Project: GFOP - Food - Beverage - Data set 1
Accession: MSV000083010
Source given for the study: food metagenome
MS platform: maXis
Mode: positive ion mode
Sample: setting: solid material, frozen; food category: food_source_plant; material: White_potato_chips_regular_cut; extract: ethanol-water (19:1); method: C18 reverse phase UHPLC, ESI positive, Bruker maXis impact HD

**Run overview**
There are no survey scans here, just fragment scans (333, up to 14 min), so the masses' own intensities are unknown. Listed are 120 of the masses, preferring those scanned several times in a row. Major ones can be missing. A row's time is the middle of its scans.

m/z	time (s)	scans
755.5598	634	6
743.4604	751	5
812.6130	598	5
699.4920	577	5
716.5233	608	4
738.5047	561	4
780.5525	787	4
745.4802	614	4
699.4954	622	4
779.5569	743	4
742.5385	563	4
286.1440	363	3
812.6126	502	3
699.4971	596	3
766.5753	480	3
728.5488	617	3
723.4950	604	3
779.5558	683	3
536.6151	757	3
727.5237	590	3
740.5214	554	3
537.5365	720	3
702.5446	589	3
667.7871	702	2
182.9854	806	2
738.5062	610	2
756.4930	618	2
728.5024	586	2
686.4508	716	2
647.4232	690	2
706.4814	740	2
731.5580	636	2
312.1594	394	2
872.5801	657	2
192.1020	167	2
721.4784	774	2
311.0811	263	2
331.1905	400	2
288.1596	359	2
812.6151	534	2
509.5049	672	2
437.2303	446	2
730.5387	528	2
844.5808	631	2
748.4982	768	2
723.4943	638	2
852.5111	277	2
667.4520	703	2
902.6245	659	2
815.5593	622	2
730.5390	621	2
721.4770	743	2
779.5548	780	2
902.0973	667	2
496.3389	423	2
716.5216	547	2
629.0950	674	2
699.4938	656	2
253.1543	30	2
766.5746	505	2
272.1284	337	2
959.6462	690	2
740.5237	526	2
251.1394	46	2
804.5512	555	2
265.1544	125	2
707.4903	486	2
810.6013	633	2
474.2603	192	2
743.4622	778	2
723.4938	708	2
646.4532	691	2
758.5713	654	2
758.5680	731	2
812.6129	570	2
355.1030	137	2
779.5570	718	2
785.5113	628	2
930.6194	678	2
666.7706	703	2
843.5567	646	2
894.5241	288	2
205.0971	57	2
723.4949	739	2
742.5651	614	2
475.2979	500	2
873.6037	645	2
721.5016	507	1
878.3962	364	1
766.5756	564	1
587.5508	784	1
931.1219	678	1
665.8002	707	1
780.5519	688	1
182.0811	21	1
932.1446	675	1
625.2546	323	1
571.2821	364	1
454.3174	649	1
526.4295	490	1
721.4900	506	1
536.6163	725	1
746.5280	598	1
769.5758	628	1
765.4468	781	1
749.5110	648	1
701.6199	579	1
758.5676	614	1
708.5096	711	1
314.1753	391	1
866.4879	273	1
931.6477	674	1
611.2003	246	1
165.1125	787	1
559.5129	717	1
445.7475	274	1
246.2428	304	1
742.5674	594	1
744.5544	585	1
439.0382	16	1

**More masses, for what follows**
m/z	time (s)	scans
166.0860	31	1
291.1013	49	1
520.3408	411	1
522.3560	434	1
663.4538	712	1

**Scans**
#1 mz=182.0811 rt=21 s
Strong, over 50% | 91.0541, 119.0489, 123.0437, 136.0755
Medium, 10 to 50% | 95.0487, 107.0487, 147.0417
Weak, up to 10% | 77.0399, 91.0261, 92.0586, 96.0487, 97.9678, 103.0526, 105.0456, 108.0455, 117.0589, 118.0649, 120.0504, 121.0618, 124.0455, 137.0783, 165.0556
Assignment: [M+H]+ of Tyrosine (C9H11NO3); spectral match. c1cc(O)ccc1CC(N)C(=O)O. Belongs to Organic acids and derivatives > Carboxylic acids and derivatives.
Peak formulas, by exact mass:
  m/z 91.0541 C7H7+ benzyl/tropylium
  m/z 95.0487 C6H7O+ (piece *c1ccc(O)cc1)
  m/z 107.0487 C7H7O+ hydroxybenzyl
  m/z 118.0649 C8H8N+ loss of CH2O2 + H2O
  m/z 119.0489 C8H7O+ loss of CH5NO2
  m/z 123.0437 C7H7O2+ loss of C2H5NO
  m/z 136.0755 C8H10NO+ tyrosine immonium

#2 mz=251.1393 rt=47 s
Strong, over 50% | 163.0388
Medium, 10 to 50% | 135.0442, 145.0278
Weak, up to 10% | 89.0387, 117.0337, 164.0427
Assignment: [M+H]+ of C13H18N2O3, probably Caffeoyl putrescin, NCCCCNC(=O)C=Cc1ccc(O)c(O)c1. Class: Cinnamic acids and derivatives.
Peak formulas, by exact mass:
  m/z 117.0337 C8H5O+
  m/z 135.0442 C8H7O2+ (piece *C=Cc1ccc(O)c(O)c1)
  m/z 163.0388 C9H7O3+ caffeoyl acylium
Structure candidates for C13H18N2O3 [M+H]+, most likely first:
  0.88 Caffeoyl putrescin, NCCCCNC(=O)C=Cc1ccc(O)c(O)c1
  0.12 other

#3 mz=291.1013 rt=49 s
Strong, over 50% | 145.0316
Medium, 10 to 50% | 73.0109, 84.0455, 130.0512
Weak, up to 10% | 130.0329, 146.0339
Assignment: [M+H]+ of C11H18N2O5S, probably Glutamyl-S-allylcysteine, C=CCSCC(NC(=O)CCC(N)C(=O)O)C(=O)O. Class: Carboxylic acids and derivatives.
Peak formulas, by exact mass:
  m/z 73.0109 C3H5S+
  m/z 145.0316 C6H9O2S+ (piece *C(CSCC=C)C(=O)O)
Structure candidates for C11H18N2O5S [M+H]+, most likely first:
  0.83 Glutamyl-S-allylcysteine, C=CCSCC(NC(=O)CCC(N)C(=O)O)C(=O)O
  0.17 other

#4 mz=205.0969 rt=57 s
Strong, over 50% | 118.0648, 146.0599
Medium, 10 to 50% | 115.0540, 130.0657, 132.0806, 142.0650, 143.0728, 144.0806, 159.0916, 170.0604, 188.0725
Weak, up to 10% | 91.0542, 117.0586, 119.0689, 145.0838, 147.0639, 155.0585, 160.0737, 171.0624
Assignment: [M+H]+ of Tryptophan (C11H12N2O2); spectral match. NC(Cc1c[nH]c2ccccc12)C(=O)O. Compound class: Organoheterocyclic compounds / Indoles and derivatives.
Peak formulas, by exact mass:
  m/z 91.0542 C7H7+
  m/z 115.0540 C9H7+ loss of C2H6N2O2
  m/z 118.0648 C8H8N+ (piece *c1c[nH]c2ccccc12)
  m/z 130.0657 C9H8N+ indolylmethyl (quinolinium)
  m/z 132.0806 C9H10N+ (piece *Cc1c[nH]c2ccccc12)
  m/z 142.0650 C10H8N+ loss of CH5NO2
  m/z 143.0728 C10H9N+•
  m/z 144.0806 C10H10N+ loss of CH3NO2
  m/z 146.0599 C9H8NO+ loss of C2H5NO
  m/z 159.0916 C10H11N2+ tryptophan immonium
  m/z 170.0604 C11H8NO+ loss of H2O + NH3

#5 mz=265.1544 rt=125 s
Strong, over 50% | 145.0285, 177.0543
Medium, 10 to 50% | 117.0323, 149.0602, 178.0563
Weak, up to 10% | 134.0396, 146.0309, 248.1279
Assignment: [M+H]+, C14H20N2O3, COc1cc(C=CC(=O)NCCCCN)ccc1O, Feruloylputrescine [level 2]. (Phenylpropanoids and polyketides / Cinnamic acids and derivatives).
Peak formulas, by exact mass:
  m/z 145.0285 C9H5O2+
  m/z 149.0602 C9H9O2+ (piece *C=Cc1ccc(O)c(OC)c1)
  m/z 177.0543 C10H9O3+ feruloyl acylium
  m/z 248.1279 C14H18NO3+ loss of NH3

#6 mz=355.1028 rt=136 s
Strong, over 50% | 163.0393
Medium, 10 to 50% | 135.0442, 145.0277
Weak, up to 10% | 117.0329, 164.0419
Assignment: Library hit: Chlorogenic Acid; C16H18O9; [M+H]+; O=C(C=Cc1ccc(O)c(O)c1)OC1CC(O)(C(=O)O)CC(O)C1O. Ambiguous: Cryptochlorogenic acid (O=C(C=Cc1ccc(O)c(O)c1)OC1C(O)CC(O)(C(=O)O)CC1O) fits too. Belongs to Organic oxygen compounds > Organooxygen compounds.
Peak formulas, by exact mass:
  m/z 117.0329 C8H5O+
  m/z 135.0442 C8H7O2+
  m/z 145.0277 C9H5O2+
  m/z 163.0393 C9H7O3+

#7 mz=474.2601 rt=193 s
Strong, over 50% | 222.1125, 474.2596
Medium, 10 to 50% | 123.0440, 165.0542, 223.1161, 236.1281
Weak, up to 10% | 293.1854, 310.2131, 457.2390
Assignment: [M+H]+ of C25H35N3O6, probably Di-dihydrocaffeoyl spermidine, O=C(CCc1ccc(O)c(O)c1)NCCCCNCCCNC(=O)CCc1ccc(O)c(O)c1. Class: Phenols.
Peak formulas, by exact mass:
  m/z 123.0440 C7H7O2+ (piece *Cc1ccc(O)c(O)c1)
  m/z 165.0542 C9H9O3+ (piece *C(=O)CCc1ccc(O)c(O)c1)
  m/z 222.1125 C12H16NO3+ (piece *CCCNC(=O)CCc1ccc(O)c(O)c1)
  m/z 236.1281 C13H18NO3+ (piece *CCCCNC(=O)CCc1ccc(O)c(O)c1)
  m/z 293.1854 C16H25N2O3+
  m/z 474.2596 precursor
Structure candidates for C25H35N3O6 [M+H]+, most likely first:
  0.80 Di-dihydrocaffeoyl spermidine, O=C(CCc1ccc(O)c(O)c1)NCCCCNCCCNC(=O)CCc1ccc(O)c(O)c1
  0.06 NCCCCN(CCCNC(=O)CCc1ccc(O)c(O)c1)C(=O)CCc1ccc(O)c(O)c1
  0.03 NCCCNCCCCN(C(=O)CCc1ccc(O)c(O)c1)C(=O)CCc1ccc(O)c(O)c1
  0.03 NCCCN(CCCCNC(=O)CCc1ccc(O)c(O)c1)C(=O)CCc1ccc(O)c(O)c1
  0.08 other

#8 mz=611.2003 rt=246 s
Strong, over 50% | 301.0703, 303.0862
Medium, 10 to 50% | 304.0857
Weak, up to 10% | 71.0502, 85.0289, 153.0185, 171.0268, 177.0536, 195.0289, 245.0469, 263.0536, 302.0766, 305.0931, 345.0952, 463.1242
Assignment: [M+H]+ of C28H34O15. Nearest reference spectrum Hesperidin, COc1ccc(C2CC(=O)c3c(O)cc(OC4OC(COC5OC(C)C(O)C(O)C5O)C(O)C(O)C4O)cc3O2)cc1O; the fit is partial, so an isomer is as likely. The spectrum does not separate it from Neohesperidin (COc1ccc(C2CC(=O)c3c(O)cc(OC4OC(CO)C(O)C(O)C4OC4OC(C)C(O)C(O)C4O)cc3O2)cc1O). (Phenylpropanoids and polyketides / Flavonoids).
Peak formulas, by exact mass:
  m/z 85.0289 C4H5O2+
  m/z 153.0185 C7H5O4+
  m/z 177.0536 C10H9O3+
  m/z 195.0289 C9H7O5+
  m/z 263.0536 C13H11O6+
  m/z 301.0703 C16H13O6+
  m/z 303.0862 C16H15O6+
  m/z 345.0952 C18H17O7+

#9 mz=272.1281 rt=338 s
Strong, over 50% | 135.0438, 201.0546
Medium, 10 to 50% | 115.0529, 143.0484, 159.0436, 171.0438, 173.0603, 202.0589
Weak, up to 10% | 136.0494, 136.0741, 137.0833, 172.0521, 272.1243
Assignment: Piperyline, C16H17NO3, [M+H]+, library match (level 2). SMILES C(=CC=CC(=O)N1CCCC1)c1ccc2c(c1)OCO2. Belongs to Organoheterocyclic compounds / Benzodioxoles.
Peak formulas, by exact mass:
  m/z 135.0438 C8H7O2+
  m/z 143.0484 C10H7O+
  m/z 159.0436 C10H7O2+
  m/z 171.0438 C11H7O2+
  m/z 173.0603 C11H9O2+ (piece *C=CC=Cc1ccc2c(c1)OCO2)
  m/z 201.0546 C12H9O3+ (piece *C(=O)C=CC=Cc1ccc2c(c1)OCO2)

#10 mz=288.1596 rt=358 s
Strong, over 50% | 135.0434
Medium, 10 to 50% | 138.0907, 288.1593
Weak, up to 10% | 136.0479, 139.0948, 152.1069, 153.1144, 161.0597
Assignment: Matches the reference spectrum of Piperanine. Formula C17H21NO3, ion [M+H]+, structure O=C(C=CCCc1ccc2c(c1)OCO2)N1CCCCC1. Compound class: Benzodioxoles.
Peak formulas, by exact mass:
  m/z 135.0434 C8H7O2+ methylenedioxybenzyl or methoxybenzoyl
  m/z 138.0907 C8H12NO+ (piece *C=CC(=O)N1CCCCC1)
  m/z 152.1069 C9H14NO+ (piece *CC=CC(=O)N1CCCCC1)
  m/z 161.0597 C10H9O2+
  m/z 288.1593 precursor

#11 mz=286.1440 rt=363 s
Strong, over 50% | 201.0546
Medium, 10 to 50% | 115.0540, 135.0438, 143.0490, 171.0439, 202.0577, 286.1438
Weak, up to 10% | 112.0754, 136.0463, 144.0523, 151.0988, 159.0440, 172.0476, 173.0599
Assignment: [M+H]+ of Piperine (C17H19NO3); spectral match. O=C(C=CC=Cc1ccc2c(c1)OCO2)N1CCCCC1. (Alkaloids and derivatives).
Peak formulas, by exact mass:
  m/z 112.0754 C6H10NO+ (piece *C(=O)N1CCCCC1)
  m/z 115.0540 C9H7+
  m/z 135.0438 C8H7O2+
  m/z 143.0490 C10H7O+
  m/z 159.0440 C10H7O2+
  m/z 171.0439 C11H7O2+
  m/z 173.0599 C11H9O2+ (piece *C=CC=Cc1ccc2c(c1)OCO2)
  m/z 201.0546 C12H9O3+ (piece *C(=O)C=CC=Cc1ccc2c(c1)OCO2)
  m/z 286.1438 precursor

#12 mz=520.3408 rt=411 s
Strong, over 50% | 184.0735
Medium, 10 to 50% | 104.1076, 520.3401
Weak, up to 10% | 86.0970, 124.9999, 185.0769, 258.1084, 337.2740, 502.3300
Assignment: Lipid: LPC 18:2 (C26H50NO7P, [M+H]+).
Peak formulas, by exact mass:
  m/z 104.1076 C5H14NO+
  m/z 124.9999 C2H6O4P+
  m/z 184.0735 C5H15NO4P+
  m/z 502.3300 C26H49NO6P+ loss of H2O
  m/z 520.3401 precursor

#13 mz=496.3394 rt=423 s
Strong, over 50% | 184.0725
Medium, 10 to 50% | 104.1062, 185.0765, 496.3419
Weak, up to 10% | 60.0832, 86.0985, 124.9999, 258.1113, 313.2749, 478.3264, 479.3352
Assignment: LPC 16:0, C24H50NO7P, [M+H]+; lysophosphatidylcholine by its class-specific fragments.
Peak formulas, by exact mass:
  m/z 104.1062 C5H14NO+
  m/z 124.9999 C2H6O4P+
  m/z 184.0725 C5H15NO4P+
  m/z 496.3419 precursor

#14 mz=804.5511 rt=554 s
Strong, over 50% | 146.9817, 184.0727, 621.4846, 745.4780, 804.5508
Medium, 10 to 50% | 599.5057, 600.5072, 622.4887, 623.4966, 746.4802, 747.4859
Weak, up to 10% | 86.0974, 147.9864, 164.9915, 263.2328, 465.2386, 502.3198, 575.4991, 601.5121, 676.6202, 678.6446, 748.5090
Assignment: Tentatively the lipid PC 36:4 (C44H80NO8P, [M+Na]+).
Peak formulas, by exact mass:
  m/z 146.9817 C2H5NaO4P+
  m/z 164.9915 C2H7NaO5P+
  m/z 575.4991 C35H68NaO4+
  m/z 600.5072 C33H72NNaO4P+
  m/z 745.4780 C41H71NaO8P+ loss of C3H9N
  m/z 804.5508 precursor

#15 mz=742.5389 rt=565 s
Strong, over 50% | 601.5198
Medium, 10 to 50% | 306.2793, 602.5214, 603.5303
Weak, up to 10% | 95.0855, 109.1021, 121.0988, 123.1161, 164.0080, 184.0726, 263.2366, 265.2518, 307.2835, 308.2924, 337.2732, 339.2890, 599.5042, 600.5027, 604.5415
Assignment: PE 36:3, C41H76NO8P, [M+H]+; phosphatidylethanolamine by its class-specific fragments.
Peak formulas, by exact mass:
  m/z 263.2366 C18H31O+
  m/z 265.2518 C18H33O+
  m/z 306.2793 C20H36NO+
  m/z 337.2732 C21H37O3+
  m/z 339.2890 C21H39O3+
  m/z 599.5042 C39H67O4+
  m/z 601.5198 C39H69O4+

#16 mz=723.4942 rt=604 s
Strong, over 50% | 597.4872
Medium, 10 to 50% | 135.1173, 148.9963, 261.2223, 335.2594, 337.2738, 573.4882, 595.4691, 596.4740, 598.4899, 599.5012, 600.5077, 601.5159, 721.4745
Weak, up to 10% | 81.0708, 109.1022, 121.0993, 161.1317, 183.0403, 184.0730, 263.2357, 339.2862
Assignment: [M+Na]+ of C39H73O8P; a weak lead is CCCCCC=CCC=CCCCCCCCC(=O)OCC(COP(=O)(O)OCC)OC(=O)CCCCCCCCCCCCCCC or something close to it. Class: Glycerophospholipids. Another ion of the same compound would help confirm this.
Peak formulas, by exact mass:
  m/z 135.1173 C10H15+
  m/z 148.9963 C2H7NaO4P+
  m/z 161.1317 C12H17+
  m/z 261.2223 C18H29O+
  m/z 263.2357 C18H31O+
  m/z 337.2738 C21H37O3+
  m/z 339.2862 C19H40NaO3+
  m/z 573.4882 C37H65O4+
  m/z 599.5012 C37H68NaO4+
  m/z 601.5159 C37H70NaO4+

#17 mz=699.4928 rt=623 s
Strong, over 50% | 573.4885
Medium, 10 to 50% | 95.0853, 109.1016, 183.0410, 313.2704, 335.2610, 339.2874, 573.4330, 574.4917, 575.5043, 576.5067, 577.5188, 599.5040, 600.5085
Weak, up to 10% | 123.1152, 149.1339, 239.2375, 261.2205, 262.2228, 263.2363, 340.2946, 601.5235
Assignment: Likely CCC=CCC=CCC=CCCCCCCCC(=O)OC(COC(=O)CCCCCCCCCCCCCCC)COP(=O)(O)OCC or a close isomer (C39H71O8P, [M+H]+). Class: Glycerophospholipids.
Peak formulas, by exact mass:
  m/z 95.0853 C7H11+
  m/z 109.1016 C8H13+
  m/z 183.0410 C5H12O5P+
  m/z 239.2375 C16H31O+
  m/z 261.2205 C18H29O+
  m/z 263.2363 C18H31O+
  m/z 339.2874 C21H39O3+
  m/z 573.4885 C37H65O4+
  m/z 575.5043 C37H67O4+
  m/z 577.5188 C37H69O4+
  m/z 599.5040 C39H67O4+
Structure candidates for C39H71O8P [M+H]+, most likely first:
  0.39 CCC=CCC=CCC=CCCCCCCCC(=O)OC(COC(=O)CCCCCCCCCCCCCCC)COP(=O)(O)OCC
  0.61 other

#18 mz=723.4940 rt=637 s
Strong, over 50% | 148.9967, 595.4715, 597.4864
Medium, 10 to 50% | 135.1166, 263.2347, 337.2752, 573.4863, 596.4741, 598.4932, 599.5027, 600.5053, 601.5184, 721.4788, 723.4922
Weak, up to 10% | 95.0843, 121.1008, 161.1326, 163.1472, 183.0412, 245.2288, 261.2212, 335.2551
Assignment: Likely 1-palmitoyl-2-linoleoyl-glycero-3-phosphoethanol, CCCCCC=CCC=CCCCCCCCC(=O)OC(COC(=O)CCCCCCCCCCCCCCC)COP(=O)(O)OCC or a close isomer (C39H73O8P, [M+Na]+). This scan alone may not settle the call.
Peak formulas, by exact mass:
  m/z 121.1008 C9H13+
  m/z 135.1166 C10H15+
  m/z 148.9967 C2H7NaO4P+
  m/z 161.1326 C12H17+
  m/z 163.1472 C12H19+
  m/z 261.2212 C18H29O+
  m/z 263.2347 C16H32NaO+
  m/z 335.2551 C19H36NaO3+
  m/z 598.4932 C37H67NaO4+•
  m/z 599.5027 C37H68NaO4+
  m/z 601.5184 C37H70NaO4+
  m/z 723.4922 precursor
Structure candidates for C39H73O8P [M+Na]+, most likely first:
  0.12 1-palmitoyl-2-linoleoyl-glycero-3-phosphoethanol, CCCCCC=CCC=CCCCCCCCC(=O)OC(COC(=O)CCCCCCCCCCCCCCC)COP(=O)(O)OCC
  0.09 CCCCCC=CCC=CCCCCCCCC(=O)OC(COC(=O)C(C)CCCCCCCCCCCCC)COP(=O)(O)OCC
  0.06 CCCCC=CCC=CCCCCCCCC(=O)OC(COC(=O)CCCCCCCCCCCCCCCC)COP(=O)(O)OCC
  0.04 CCCC=CCC=CCCCCCCCC(=O)OC(COC(=O)CCCCCCCCCCCCCCCCC)COP(=O)(O)OCC
  0.69 other

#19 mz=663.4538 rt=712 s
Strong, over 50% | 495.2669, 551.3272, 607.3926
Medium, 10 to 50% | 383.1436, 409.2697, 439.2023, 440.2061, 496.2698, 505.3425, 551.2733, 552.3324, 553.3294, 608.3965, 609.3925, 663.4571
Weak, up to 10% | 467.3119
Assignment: Putatively Tris(2,4-di-tert-butylphenyl)phosphate (C42H63O4P, [M+H]+): CC(C)(C)c1cc(C(C)(C)C)ccc1OP(=O)(Oc1ccc(C(C)(C)C)cc1C(C)(C)C)Oc1ccc(C(C)(C)C)cc1C(C)(C)C. Compound class: Organic acids and derivatives > Organic phosphoric acids and derivatives.
Peak formulas, by exact mass:
  m/z 439.2023 C26H32O4P+
  m/z 495.2669 C30H40O4P+
  m/z 551.3272 C34H48O4P+
  m/z 607.3926 C38H56O4P+ loss of C4H8
  m/z 663.4571 precursor

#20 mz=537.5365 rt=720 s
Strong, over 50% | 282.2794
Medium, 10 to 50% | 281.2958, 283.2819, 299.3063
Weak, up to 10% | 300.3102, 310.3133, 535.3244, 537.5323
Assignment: [M+H]+ of C34H68N2O2; a weak lead is N-[2-(hexadecanoylamino)ethyl]hexadecanamide, CCCCCCCCCCCCCCCC(=O)NCCNC(=O)CCCCCCCCCCCCCCC or something close to it. Class: Fatty Acyls.
Peak formulas, by exact mass:
  m/z 281.2958 C18H37N2+
  m/z 282.2794 C18H36NO+
  m/z 299.3063 C18H39N2O+
  m/z 537.5323 precursor

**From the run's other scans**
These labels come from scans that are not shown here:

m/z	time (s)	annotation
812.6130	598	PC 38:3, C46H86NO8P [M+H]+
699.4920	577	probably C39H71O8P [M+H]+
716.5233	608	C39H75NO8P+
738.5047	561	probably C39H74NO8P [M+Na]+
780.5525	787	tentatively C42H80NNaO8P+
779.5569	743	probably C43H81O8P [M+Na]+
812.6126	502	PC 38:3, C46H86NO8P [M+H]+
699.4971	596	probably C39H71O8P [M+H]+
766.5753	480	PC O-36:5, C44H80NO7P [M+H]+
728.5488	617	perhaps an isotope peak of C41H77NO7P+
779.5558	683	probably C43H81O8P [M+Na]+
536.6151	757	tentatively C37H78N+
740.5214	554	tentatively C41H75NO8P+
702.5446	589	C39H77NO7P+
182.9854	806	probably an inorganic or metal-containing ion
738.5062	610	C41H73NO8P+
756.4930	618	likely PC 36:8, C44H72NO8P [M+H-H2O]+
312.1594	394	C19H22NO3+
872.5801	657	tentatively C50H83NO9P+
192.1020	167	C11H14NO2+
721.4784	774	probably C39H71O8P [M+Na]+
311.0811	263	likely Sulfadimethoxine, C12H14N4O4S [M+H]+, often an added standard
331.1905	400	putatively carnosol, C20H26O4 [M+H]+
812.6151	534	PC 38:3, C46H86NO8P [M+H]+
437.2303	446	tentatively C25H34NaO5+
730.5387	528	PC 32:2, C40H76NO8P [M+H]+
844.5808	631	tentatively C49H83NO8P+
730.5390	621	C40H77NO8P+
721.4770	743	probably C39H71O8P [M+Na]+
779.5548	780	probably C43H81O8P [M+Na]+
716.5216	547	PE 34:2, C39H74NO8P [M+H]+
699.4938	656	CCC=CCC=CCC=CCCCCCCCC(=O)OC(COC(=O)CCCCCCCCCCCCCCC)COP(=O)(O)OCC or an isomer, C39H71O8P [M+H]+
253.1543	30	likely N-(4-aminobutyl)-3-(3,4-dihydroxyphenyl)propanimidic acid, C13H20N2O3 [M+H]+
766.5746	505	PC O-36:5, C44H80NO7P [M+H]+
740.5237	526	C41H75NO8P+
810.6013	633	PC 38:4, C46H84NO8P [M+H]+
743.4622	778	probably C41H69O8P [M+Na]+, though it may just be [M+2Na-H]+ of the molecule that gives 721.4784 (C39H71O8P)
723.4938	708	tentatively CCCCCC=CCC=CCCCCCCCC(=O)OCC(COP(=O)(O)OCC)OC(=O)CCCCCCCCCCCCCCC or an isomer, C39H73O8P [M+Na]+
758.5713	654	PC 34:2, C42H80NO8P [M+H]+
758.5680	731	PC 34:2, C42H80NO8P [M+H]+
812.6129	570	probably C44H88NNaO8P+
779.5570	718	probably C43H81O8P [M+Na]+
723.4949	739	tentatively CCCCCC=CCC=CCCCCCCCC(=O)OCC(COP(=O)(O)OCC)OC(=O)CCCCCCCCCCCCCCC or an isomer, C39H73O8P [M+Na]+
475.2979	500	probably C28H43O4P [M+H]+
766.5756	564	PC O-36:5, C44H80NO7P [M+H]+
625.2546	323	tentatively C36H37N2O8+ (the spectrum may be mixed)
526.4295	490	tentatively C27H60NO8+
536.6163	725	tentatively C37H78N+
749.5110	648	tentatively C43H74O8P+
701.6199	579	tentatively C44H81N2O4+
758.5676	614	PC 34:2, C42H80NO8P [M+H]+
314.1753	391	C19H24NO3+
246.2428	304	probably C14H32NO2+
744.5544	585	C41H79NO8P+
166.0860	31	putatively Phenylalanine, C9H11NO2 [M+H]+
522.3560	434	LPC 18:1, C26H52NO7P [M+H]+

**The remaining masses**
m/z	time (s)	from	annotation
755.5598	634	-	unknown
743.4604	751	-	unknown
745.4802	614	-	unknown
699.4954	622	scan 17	likely CCC=CCC=CCC=CCCCCCCCC(=O)OC(COC(=O)CCCCCCCCCCCCCCC)COP(=O)(O)OCC or an isomer, C39H71O8P [M+H]+
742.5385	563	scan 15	PE 36:3, C41H76NO8P [M+H]+
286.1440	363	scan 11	putatively Piperine, C17H19NO3 [M+H]+
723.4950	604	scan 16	tentatively CCCCCC=CCC=CCCCCCCCC(=O)OCC(COP(=O)(O)OCC)OC(=O)CCCCCCCCCCCCCCC or an isomer, C39H73O8P [M+Na]+
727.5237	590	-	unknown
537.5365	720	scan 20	tentatively N-[2-(hexadecanoylamino)ethyl]hexadecanamide or an isomer, C34H68N2O2 [M+H]+, usually a lab contaminant
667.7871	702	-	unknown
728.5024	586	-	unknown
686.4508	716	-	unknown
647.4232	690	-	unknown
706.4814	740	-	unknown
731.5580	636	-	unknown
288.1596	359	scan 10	putatively Piperanine, C17H21NO3 [M+H]+
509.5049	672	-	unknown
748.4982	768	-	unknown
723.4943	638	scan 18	likely 1-palmitoyl-2-linoleoyl-glycero-3-phosphoethanol or an isomer, C39H73O8P [M+Na]+
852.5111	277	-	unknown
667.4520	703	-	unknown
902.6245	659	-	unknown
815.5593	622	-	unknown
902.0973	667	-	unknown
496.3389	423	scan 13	LPC 16:0, C24H50NO7P [M+H]+
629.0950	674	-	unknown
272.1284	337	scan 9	putatively Piperyline, C16H17NO3 [M+H]+
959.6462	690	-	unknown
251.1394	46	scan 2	likely Caffeoyl putrescin, C13H18N2O3 [M+H]+
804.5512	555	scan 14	tentatively PC 36:4, C44H80NO8P [M+Na]+
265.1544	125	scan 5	putatively Feruloylputrescine, C14H20N2O3 [M+H]+
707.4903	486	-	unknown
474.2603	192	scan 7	likely Di-dihydrocaffeoyl spermidine, C25H35N3O6 [M+H]+
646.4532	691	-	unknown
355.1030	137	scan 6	putatively Chlorogenic Acid or an isomer, C16H18O9 [M+H]+
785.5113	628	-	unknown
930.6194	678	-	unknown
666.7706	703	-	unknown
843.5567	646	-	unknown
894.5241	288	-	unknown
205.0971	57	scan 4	putatively Tryptophan, C11H12N2O2 [M+H]+
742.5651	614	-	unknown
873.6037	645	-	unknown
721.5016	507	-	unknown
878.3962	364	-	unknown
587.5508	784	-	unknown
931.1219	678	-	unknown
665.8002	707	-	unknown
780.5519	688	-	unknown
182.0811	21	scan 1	putatively Tyrosine, C9H11NO3 [M+H]+
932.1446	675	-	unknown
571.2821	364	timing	probably [2M+H]+ of the molecule that gives 286.1440 (putatively Piperine)
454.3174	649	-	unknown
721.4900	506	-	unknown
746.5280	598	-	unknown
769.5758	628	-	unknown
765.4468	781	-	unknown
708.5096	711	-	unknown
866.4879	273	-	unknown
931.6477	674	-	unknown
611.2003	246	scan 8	tentatively Hesperidin or an isomer, C28H34O15 [M+H]+
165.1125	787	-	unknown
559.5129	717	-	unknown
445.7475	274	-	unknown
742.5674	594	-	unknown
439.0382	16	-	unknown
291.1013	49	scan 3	likely Glutamyl-S-allylcysteine, C11H18N2O5S [M+H]+
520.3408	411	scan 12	LPC 18:2, C26H50NO7P [M+H]+
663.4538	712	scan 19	putatively Tris(2,4-di-tert-butylphenyl)phosphate, C42H63O4P [M+H]+, usually a lab contaminant

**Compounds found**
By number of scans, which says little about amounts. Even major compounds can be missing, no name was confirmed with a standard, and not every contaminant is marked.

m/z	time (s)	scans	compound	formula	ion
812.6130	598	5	PC 38:3	C46H86NO8P	[M+H]+
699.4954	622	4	likely CCC=CCC=CCC=CCCCCCCCC(=O)OC(COC(=O)CCCCCCCCCCCCCCC)COP(=O)(O)OCC or an isomer	C39H71O8P	[M+H]+
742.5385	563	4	PE 36:3	C41H76NO8P	[M+H]+
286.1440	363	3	putatively Piperine	C17H19NO3	[M+H]+
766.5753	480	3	PC O-36:5	C44H80NO7P	[M+H]+
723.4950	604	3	tentatively CCCCCC=CCC=CCCCCCCCC(=O)OCC(COP(=O)(O)OCC)OC(=O)CCCCCCCCCCCCCCC or an isomer	C39H73O8P	[M+Na]+
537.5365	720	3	tentatively N-[2-(hexadecanoylamino)ethyl]hexadecanamide or an isomer, usually a lab contaminant	C34H68N2O2	[M+H]+
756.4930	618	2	likely PC 36:8	C44H72NO8P	[M+H-H2O]+
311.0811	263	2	likely Sulfadimethoxine, often an added standard	C12H14N4O4S	[M+H]+
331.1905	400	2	putatively carnosol	C20H26O4	[M+H]+
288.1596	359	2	putatively Piperanine	C17H21NO3	[M+H]+
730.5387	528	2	PC 32:2	C40H76NO8P	[M+H]+
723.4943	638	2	likely 1-palmitoyl-2-linoleoyl-glycero-3-phosphoethanol or an isomer	C39H73O8P	[M+Na]+
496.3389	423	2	LPC 16:0	C24H50NO7P	[M+H]+
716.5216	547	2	PE 34:2	C39H74NO8P	[M+H]+
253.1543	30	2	likely N-(4-aminobutyl)-3-(3,4-dihydroxyphenyl)propanimidic acid	C13H20N2O3	[M+H]+
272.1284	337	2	putatively Piperyline	C16H17NO3	[M+H]+
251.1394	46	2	likely Caffeoyl putrescin	C13H18N2O3	[M+H]+
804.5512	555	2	tentatively PC 36:4	C44H80NO8P	[M+Na]+
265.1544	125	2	putatively Feruloylputrescine	C14H20N2O3	[M+H]+
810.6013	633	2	PC 38:4	C46H84NO8P	[M+H]+
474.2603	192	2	likely Di-dihydrocaffeoyl spermidine	C25H35N3O6	[M+H]+
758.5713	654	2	PC 34:2	C42H80NO8P	[M+H]+
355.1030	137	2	putatively Chlorogenic Acid or an isomer	C16H18O9	[M+H]+
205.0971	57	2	putatively Tryptophan	C11H12N2O2	[M+H]+
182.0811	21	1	putatively Tyrosine	C9H11NO3	[M+H]+
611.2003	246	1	tentatively Hesperidin or an isomer	C28H34O15	[M+H]+
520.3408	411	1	LPC 18:2	C26H50NO7P	[M+H]+
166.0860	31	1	putatively Phenylalanine	C9H11NO2	[M+H]+
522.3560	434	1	LPC 18:1	C26H52NO7P	[M+H]+
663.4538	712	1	putatively Tris(2,4-di-tert-butylphenyl)phosphate, usually a lab contaminant	C42H63O4P	[M+H]+
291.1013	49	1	likely Glutamyl-S-allylcysteine	C11H18N2O5S	[M+H]+